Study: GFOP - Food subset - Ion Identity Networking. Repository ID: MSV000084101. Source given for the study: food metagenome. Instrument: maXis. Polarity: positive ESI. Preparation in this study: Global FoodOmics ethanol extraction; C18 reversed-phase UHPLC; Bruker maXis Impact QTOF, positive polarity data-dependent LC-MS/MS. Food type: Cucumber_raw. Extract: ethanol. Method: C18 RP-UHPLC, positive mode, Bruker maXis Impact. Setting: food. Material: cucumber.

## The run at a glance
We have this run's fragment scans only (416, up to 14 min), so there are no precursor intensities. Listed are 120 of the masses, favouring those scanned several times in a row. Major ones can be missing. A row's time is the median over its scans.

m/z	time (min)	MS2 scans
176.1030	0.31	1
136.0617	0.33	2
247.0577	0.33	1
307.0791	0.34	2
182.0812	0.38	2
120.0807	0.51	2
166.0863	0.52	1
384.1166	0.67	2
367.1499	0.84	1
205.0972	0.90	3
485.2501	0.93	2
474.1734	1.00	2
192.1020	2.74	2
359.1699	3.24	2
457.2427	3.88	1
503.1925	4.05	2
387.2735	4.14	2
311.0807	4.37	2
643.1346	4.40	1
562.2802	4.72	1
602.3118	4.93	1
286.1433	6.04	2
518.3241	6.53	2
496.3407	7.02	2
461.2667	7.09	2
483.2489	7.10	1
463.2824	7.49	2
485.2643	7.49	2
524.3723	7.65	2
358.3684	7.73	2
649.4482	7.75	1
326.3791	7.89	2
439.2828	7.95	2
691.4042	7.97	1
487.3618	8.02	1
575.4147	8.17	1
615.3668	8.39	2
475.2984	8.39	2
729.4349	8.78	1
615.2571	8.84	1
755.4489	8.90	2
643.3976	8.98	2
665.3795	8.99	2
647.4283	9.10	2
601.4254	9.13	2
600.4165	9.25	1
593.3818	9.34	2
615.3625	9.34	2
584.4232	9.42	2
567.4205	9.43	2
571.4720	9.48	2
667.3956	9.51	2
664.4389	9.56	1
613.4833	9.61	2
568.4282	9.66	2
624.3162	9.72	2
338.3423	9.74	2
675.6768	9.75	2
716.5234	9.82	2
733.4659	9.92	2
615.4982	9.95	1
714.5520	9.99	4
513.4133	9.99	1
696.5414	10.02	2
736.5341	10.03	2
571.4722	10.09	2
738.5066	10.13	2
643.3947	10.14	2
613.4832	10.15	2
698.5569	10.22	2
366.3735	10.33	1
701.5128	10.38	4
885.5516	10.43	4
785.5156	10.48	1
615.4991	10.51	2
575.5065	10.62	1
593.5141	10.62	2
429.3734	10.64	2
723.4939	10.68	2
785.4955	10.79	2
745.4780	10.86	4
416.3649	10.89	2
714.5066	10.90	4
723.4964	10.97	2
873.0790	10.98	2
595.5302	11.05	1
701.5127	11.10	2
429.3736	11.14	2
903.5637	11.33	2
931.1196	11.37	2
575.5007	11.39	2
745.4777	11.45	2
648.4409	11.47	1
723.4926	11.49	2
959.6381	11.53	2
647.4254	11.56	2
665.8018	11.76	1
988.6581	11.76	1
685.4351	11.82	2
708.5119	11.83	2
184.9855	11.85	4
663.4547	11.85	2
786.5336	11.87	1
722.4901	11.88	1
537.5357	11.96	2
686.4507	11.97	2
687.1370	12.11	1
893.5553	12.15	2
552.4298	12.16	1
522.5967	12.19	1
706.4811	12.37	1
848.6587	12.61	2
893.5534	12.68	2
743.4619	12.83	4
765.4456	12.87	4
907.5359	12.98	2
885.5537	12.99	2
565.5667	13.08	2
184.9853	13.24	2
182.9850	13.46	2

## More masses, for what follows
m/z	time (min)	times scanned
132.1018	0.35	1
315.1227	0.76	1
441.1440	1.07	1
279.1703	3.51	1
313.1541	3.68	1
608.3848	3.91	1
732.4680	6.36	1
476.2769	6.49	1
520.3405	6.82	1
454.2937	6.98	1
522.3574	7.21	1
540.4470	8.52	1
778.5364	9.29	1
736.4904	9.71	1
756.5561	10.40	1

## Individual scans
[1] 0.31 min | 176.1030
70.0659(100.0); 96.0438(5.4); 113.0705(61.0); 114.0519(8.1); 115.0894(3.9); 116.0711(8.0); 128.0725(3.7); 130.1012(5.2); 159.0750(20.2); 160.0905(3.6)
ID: C6H13N3O3, seen as [M+H]+. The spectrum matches Citrulline, NC(=O)NCCCC(N)C(=O)O (MSI level 2).

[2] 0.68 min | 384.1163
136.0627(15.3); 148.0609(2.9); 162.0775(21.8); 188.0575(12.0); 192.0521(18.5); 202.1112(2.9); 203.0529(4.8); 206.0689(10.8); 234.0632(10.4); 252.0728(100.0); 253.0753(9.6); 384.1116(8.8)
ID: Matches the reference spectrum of S-N6-succinyladenosine. Formula C14H17N5O8, ion [M+H]+, structure O=C(O)CC(Nc1ncnc2c1ncn2C1OC(CO)C(O)C1O)C(=O)O.

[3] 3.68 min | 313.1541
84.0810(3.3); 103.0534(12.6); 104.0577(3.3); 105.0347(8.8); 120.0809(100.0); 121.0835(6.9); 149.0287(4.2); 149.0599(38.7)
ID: [M+H]+ of C18H20N2O3; a weak lead is Phe-Phe, NC(Cc1ccccc1)C(=O)NC(Cc1ccccc1)C(=O)O or something close to it. (p = 0.64) Class: Carboxylic acids and derivatives.

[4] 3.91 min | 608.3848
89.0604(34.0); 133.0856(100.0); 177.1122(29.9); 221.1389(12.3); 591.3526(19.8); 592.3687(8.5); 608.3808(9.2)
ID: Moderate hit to HO-PEG13-OH, OCCOCCOCCOCCOCCOCCOCCOCCOCCOCCOCCOCCOCCO; C26H54O14 as [M+NH4]+. The formula is firmer than the structure.

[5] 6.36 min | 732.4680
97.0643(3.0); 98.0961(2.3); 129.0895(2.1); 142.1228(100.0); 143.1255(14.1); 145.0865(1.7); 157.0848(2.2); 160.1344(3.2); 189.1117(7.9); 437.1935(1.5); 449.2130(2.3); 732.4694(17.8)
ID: Spinosyn A, C41H65NO10, [M+H]+, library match (level 2). SMILES C1(=O)CC2C(=CC3C2C=CC2CC(OC4OC(C)C(OC)C(OC)C4OC)CC23)C(=O)C(C)C(OC2CCC(N(C)C)C(C)O2)CCCC(CC)O1 Regioisomers cannot be ruled out by MS2.

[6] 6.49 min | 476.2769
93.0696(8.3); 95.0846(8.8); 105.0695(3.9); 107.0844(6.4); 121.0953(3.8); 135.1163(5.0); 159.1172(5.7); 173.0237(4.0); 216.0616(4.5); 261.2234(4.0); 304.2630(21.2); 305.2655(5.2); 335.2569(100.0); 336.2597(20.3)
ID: Level 3: LPE 18:3 | C23H42NO7P | [M+H]+.

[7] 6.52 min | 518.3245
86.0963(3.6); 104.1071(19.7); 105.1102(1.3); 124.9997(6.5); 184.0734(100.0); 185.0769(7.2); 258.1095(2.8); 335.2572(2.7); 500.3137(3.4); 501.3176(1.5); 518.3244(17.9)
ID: LPC 18:3, C26H48NO7P, [M+H]+; lysophosphatidylcholine by its class-specific fragments.

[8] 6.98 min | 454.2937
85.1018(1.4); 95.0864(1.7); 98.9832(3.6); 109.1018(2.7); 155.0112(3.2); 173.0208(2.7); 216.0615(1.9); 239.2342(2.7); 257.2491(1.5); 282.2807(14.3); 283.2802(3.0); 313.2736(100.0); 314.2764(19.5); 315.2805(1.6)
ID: lysophosphatidylethanolamine; LPE 16:0; C21H44NO7P; [M+H]+.

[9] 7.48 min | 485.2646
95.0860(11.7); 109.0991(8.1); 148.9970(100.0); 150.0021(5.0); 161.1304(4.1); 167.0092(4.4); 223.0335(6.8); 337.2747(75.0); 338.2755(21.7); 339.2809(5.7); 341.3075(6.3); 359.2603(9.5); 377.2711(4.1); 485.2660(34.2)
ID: [M+Na]+ of C23H43O7P; a weak lead is CCCCCC=CCC=CCCCCCCCC(=O)OCC(O)COP(=O)(O)OCC or something close to it. (p = 0.52).
Candidates for C23H43O7P [M+Na]+, with the chance of each:
- 35% CCCCCC=CCC=CCCCCCCCC(=O)OCC(O)COP(=O)(O)OCC
- 7% CCCCCC=CCC=CCCCCCCCC(=O)OCC(O)COP(=O)(OC)OC (in silico)
- 58% none of these

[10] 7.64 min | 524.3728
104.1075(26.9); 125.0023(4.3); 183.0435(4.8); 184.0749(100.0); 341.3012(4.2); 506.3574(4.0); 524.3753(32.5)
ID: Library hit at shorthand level: LPC 18:0 | C26H54NO7P | [M+H]+.

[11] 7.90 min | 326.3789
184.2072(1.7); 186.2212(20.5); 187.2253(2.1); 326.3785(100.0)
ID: Didecyl-dimethylammonium, CCCCCCCCCC[N+](C)(C)CCCCCCCCCC or a close isomer (C22H48N, [M]+). (p = 0.96)

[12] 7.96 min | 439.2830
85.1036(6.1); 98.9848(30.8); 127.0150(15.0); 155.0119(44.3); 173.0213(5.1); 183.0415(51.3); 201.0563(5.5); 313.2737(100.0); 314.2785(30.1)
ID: [M+H]+ of C21H43O7P; a weak lead is CCCCCCCCCCCCCCCC(=O)OCC(O)COP(=O)(O)OCC or something close to it. (p = 0.69)

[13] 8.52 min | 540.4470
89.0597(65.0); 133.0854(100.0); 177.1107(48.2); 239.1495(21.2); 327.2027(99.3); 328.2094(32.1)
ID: [M+NH4]+ of C28H58O8; a weak lead is CCCCCCCCCCCCCCOCCOCCOCCOCCOCCOCCOCCO or something close to it. (p = 0.59)

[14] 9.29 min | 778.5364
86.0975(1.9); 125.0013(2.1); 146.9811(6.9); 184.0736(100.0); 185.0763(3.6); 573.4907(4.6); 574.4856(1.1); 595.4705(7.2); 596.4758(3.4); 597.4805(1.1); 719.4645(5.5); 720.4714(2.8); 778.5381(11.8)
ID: [M+H]+ of PC 36:6, C44H76NO8P. (p = 0.99)

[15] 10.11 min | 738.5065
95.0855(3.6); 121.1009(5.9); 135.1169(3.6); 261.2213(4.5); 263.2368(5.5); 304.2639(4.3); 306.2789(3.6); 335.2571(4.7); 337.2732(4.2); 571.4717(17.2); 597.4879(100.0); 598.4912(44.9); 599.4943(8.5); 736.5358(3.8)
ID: [M+H]+ of PE 36:5, C41H72NO8P (rule-based lipid annotation).

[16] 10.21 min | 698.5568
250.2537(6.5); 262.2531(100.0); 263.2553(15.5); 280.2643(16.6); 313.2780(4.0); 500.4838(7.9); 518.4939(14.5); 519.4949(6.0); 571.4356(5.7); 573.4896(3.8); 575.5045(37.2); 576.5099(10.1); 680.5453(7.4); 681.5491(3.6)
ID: A weak lead: HexCer 34:2;O2, C40H75NO8, [M+H]+. (p = 0.60)

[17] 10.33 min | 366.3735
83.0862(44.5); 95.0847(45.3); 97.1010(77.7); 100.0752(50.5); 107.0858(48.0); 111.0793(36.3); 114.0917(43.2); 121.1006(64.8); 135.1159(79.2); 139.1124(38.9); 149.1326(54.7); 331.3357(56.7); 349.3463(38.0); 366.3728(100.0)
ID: A weak lead: FA 24:1 amide, C24H47NO, [M+H]+. (p = 0.54)

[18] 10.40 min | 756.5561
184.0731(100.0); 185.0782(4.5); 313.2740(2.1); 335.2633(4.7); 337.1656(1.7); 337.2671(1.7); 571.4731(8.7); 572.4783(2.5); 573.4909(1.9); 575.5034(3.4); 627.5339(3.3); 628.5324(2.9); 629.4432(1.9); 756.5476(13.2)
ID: [M+H]+ of PC 34:3, C42H78NO8P (rule-based lipid annotation).

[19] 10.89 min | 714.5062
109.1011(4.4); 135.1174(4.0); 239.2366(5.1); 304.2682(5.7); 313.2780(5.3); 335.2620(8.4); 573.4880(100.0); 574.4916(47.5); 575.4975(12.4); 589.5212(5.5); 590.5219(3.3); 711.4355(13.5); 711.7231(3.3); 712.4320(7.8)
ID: PE 34:3, C39H72NO8P, [M+H]+; phosphatidylethanolamine by its class-specific fragments.

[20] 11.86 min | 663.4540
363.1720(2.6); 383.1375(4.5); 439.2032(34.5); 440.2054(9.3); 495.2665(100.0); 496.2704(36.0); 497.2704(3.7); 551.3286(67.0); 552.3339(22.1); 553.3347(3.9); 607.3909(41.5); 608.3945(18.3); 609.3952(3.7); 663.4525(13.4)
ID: [M+H]+ of Tris(2,4-di-tert-butylphenyl)phosphate (C42H63O4P); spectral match. CC(C)(C)c1ccc(OP(=O)(Oc2ccc(C(C)(C)C)cc2C(C)(C)C)Oc2ccc(C(C)(C)C)cc2C(C)(C)C)c(C(C)(C)C)c1

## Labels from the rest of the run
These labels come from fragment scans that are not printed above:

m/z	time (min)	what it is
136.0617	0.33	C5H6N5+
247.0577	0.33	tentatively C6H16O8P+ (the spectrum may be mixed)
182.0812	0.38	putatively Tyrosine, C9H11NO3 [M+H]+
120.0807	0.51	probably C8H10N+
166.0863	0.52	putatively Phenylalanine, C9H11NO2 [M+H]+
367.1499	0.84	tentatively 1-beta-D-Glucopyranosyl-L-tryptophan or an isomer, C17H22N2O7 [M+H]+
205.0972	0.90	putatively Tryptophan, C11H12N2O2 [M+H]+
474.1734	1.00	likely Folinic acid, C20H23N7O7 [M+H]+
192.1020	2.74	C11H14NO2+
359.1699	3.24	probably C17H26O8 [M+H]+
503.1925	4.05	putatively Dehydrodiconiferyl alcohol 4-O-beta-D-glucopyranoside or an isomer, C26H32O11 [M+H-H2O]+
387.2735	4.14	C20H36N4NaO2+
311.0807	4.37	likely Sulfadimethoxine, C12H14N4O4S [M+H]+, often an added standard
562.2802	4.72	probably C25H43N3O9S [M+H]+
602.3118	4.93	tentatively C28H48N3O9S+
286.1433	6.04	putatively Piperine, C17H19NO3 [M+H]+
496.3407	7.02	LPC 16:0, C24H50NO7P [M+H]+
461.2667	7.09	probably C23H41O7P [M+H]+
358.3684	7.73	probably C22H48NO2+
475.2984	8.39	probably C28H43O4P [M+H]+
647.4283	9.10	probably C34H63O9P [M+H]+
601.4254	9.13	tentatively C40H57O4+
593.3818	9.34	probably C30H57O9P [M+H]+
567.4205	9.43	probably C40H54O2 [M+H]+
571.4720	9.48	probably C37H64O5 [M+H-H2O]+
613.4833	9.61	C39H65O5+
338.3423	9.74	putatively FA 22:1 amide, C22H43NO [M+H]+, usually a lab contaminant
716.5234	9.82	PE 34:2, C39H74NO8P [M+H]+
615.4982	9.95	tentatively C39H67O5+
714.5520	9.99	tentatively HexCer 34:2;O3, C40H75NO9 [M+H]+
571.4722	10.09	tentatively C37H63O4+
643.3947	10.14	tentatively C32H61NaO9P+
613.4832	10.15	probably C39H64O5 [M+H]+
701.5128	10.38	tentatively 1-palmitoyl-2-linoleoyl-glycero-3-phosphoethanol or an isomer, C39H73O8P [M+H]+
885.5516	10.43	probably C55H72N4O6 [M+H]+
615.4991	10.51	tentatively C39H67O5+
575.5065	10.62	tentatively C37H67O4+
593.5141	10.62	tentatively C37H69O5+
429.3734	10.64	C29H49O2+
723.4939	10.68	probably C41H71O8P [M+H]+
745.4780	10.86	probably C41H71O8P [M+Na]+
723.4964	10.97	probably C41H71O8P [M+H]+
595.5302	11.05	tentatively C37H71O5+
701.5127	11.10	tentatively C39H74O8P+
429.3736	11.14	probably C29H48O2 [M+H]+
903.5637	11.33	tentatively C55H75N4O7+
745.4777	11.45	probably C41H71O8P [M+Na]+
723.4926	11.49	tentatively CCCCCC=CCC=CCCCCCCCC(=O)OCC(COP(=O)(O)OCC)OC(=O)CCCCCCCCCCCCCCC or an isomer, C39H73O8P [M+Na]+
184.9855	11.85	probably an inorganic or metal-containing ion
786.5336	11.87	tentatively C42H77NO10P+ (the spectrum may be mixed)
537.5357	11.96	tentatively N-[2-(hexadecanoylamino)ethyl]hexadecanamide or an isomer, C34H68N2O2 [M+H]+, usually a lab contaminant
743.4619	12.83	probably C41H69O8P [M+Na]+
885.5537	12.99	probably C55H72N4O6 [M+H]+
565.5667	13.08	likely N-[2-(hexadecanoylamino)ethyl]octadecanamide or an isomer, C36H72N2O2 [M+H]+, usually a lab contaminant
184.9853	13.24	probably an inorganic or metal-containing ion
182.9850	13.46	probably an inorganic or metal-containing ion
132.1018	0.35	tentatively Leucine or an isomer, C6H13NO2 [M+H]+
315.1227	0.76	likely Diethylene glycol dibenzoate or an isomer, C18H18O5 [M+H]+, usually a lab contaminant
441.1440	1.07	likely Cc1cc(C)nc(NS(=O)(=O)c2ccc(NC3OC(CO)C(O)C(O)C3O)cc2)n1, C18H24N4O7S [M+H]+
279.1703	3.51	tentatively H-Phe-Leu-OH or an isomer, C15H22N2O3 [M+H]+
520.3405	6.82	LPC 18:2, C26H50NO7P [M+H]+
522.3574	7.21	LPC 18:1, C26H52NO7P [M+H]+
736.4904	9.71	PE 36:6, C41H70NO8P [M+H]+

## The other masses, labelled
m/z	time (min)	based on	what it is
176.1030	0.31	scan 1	putatively Citrulline, C6H13N3O3 [M+H]+
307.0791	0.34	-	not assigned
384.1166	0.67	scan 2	putatively S-N6-succinyladenosine, C14H17N5O8 [M+H]+
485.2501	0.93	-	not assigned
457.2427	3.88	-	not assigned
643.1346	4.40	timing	probably [2M+Na]+ of the molecule that gives 311.0807 (likely Sulfadimethoxine), often an added standard
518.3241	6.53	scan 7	LPC 18:3, C26H48NO7P [M+H]+
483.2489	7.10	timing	probably [M+Na]+ of the molecule that gives 461.2667 (C23H41O7P)
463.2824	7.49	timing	probably [M+H]+ of the molecule that gives 485.2643 (tentatively CCCCCC=CCC=CCCCCCCCC(=O)OCC(O)COP(=O)(O)OCC or an isomer)
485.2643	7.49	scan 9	tentatively CCCCCC=CCC=CCCCCCCCC(=O)OCC(O)COP(=O)(O)OCC or an isomer, C23H43O7P [M+Na]+
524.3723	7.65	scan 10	putatively LPC 18:0, C26H54NO7P [M+H]+
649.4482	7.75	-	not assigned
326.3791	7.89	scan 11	Didecyl-dimethylammonium or an isomer, C22H48N [M]+, usually a lab contaminant
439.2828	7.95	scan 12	tentatively CCCCCCCCCCCCCCCC(=O)OCC(O)COP(=O)(O)OCC or an isomer, C21H43O7P [M+H]+
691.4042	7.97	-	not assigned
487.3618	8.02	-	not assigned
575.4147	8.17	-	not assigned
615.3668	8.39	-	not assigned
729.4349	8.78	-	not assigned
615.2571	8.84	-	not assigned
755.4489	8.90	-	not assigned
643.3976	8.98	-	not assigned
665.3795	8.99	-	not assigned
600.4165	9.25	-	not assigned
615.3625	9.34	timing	probably [M+Na]+ of the molecule that gives 593.3818 (C30H57O9P)
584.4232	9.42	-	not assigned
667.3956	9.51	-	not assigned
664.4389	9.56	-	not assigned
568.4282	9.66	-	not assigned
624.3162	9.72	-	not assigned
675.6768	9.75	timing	probably [2M+H]+ of the molecule that gives 338.3423 (putatively FA 22:1 amide), usually a lab contaminant
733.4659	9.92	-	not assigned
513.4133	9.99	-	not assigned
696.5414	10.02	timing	probably [M+H-H2O]+ of the molecule that gives 714.5520 (tentatively HexCer 34:2;O3)
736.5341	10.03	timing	probably [M+Na]+ of the molecule that gives 714.5520 (tentatively HexCer 34:2;O3)
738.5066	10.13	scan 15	PE 36:5, C41H72NO8P [M+H]+
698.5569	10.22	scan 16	tentatively HexCer 34:2;O2, C40H75NO8 [M+H]+
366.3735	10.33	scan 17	tentatively FA 24:1 amide, C24H47NO [M+H]+, usually a lab contaminant
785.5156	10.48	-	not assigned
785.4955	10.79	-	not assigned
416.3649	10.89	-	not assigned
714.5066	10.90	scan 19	PE 34:3, C39H72NO8P [M+H]+
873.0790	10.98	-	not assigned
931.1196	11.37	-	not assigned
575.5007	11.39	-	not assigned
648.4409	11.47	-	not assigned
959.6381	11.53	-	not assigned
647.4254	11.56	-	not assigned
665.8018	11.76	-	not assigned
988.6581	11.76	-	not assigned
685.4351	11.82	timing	probably [M+Na]+ of the molecule that gives 663.4547 (putatively Tris(2,4-di-tert-butylphenyl)phosphate), usually a lab contaminant
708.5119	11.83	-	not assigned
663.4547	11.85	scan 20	putatively Tris(2,4-di-tert-butylphenyl)phosphate, C42H63O4P [M+H]+, usually a lab contaminant
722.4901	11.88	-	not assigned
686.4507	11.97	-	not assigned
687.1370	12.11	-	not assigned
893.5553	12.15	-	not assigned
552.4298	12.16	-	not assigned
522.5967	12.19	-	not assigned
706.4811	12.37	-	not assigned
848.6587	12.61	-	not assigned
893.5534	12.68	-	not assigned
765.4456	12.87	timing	probably [M+2Na-H]+ of the molecule that gives 743.4619 (C41H69O8P)
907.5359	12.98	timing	probably [M+Na]+ of the molecule that gives 885.5537 (C55H72N4O6)
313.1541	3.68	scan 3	tentatively Phe-Phe or an isomer, C18H20N2O3 [M+H]+
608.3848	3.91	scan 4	tentatively HO-PEG13-OH or an isomer, C26H54O14 [M+NH4]+, usually a lab contaminant
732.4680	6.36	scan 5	putatively Spinosyn A or an isomer, C41H65NO10 [M+H]+
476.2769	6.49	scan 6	LPE 18:3, C23H42NO7P [M+H]+
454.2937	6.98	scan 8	LPE 16:0, C21H44NO7P [M+H]+
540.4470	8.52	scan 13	tentatively CCCCCCCCCCCCCCOCCOCCOCCOCCOCCOCCOCCO or an isomer, C28H58O8 [M+NH4]+, usually a lab contaminant
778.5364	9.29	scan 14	PC 36:6, C44H76NO8P [M+H]+
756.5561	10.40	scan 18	PC 34:3, C42H78NO8P [M+H]+

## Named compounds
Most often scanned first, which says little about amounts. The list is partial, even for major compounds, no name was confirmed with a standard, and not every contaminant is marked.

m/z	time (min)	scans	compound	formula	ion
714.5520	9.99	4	tentatively HexCer 34:2;O3	C40H75NO9	[M+H]+
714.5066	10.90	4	PE 34:3	C39H72NO8P	[M+H]+
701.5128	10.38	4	tentatively 1-palmitoyl-2-linoleoyl-glycero-3-phosphoethanol or an isomer	C39H73O8P	[M+H]+
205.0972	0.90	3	putatively Tryptophan	C11H12N2O2	[M+H]+
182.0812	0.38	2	putatively Tyrosine	C9H11NO3	[M+H]+
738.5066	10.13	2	PE 36:5	C41H72NO8P	[M+H]+
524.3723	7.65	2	putatively LPC 18:0	C26H54NO7P	[M+H]+
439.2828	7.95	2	tentatively CCCCCCCCCCCCCCCC(=O)OCC(O)COP(=O)(O)OCC or an isomer	C21H43O7P	[M+H]+
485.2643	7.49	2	tentatively CCCCCC=CCC=CCCCCCCCC(=O)OCC(O)COP(=O)(O)OCC or an isomer	C23H43O7P	[M+Na]+
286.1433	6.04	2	putatively Piperine	C17H19NO3	[M+H]+
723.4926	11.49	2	tentatively CCCCCC=CCC=CCCCCCCCC(=O)OCC(COP(=O)(O)OCC)OC(=O)CCCCCCCCCCCCCCC or an isomer	C39H73O8P	[M+Na]+
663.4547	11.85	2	putatively Tris(2,4-di-tert-butylphenyl)phosphate, usually a lab contaminant	C42H63O4P	[M+H]+
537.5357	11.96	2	tentatively N-[2-(hexadecanoylamino)ethyl]hexadecanamide or an isomer, usually a lab contaminant	C34H68N2O2	[M+H]+
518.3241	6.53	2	LPC 18:3	C26H48NO7P	[M+H]+
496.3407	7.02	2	LPC 16:0	C24H50NO7P	[M+H]+
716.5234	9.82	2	PE 34:2	C39H74NO8P	[M+H]+
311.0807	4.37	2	likely Sulfadimethoxine, often an added standard	C12H14N4O4S	[M+H]+
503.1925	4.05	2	putatively Dehydrodiconiferyl alcohol 4-O-beta-D-glucopyranoside or an isomer	C26H32O11	[M+H-H2O]+
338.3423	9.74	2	putatively FA 22:1 amide, usually a lab contaminant	C22H43NO	[M+H]+
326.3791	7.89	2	Didecyl-dimethylammonium or an isomer, usually a lab contaminant	C22H48N	[M]+
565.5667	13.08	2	likely N-[2-(hexadecanoylamino)ethyl]octadecanamide or an isomer, usually a lab contaminant	C36H72N2O2	[M+H]+
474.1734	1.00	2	likely Folinic acid	C20H23N7O7	[M+H]+
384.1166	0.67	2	putatively S-N6-succinyladenosine	C14H17N5O8	[M+H]+
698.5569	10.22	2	tentatively HexCer 34:2;O2	C40H75NO8	[M+H]+
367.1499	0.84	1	tentatively 1-beta-D-Glucopyranosyl-L-tryptophan or an isomer	C17H22N2O7	[M+H]+
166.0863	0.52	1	putatively Phenylalanine	C9H11NO2	[M+H]+
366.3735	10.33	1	tentatively FA 24:1 amide, usually a lab contaminant	C24H47NO	[M+H]+
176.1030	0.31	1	putatively Citrulline	C6H13N3O3	[M+H]+
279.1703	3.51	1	tentatively H-Phe-Leu-OH or an isomer	C15H22N2O3	[M+H]+
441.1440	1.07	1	likely Cc1cc(C)nc(NS(=O)(=O)c2ccc(NC3OC(CO)C(O)C(O)C3O)cc2)n1	C18H24N4O7S	[M+H]+
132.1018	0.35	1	tentatively Leucine or an isomer	C6H13NO2	[M+H]+
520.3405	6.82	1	LPC 18:2	C26H50NO7P	[M+H]+
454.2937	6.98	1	LPE 16:0	C21H44NO7P	[M+H]+
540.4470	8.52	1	tentatively CCCCCCCCCCCCCCOCCOCCOCCOCCOCCOCCOCCO or an isomer, usually a lab contaminant	C28H58O8	[M+NH4]+
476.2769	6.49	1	LPE 18:3	C23H42NO7P	[M+H]+
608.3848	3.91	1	tentatively HO-PEG13-OH or an isomer, usually a lab contaminant	C26H54O14	[M+NH4]+
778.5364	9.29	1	PC 36:6	C44H76NO8P	[M+H]+
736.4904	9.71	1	PE 36:6	C41H70NO8P	[M+H]+
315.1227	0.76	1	likely Diethylene glycol dibenzoate or an isomer, usually a lab contaminant	C18H18O5	[M+H]+
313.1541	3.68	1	tentatively Phe-Phe or an isomer	C18H20N2O3	[M+H]+
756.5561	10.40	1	PC 34:3	C42H78NO8P	[M+H]+
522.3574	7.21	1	LPC 18:1	C26H52NO7P	[M+H]+
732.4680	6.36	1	putatively Spinosyn A or an isomer	C41H65NO10	[M+H]+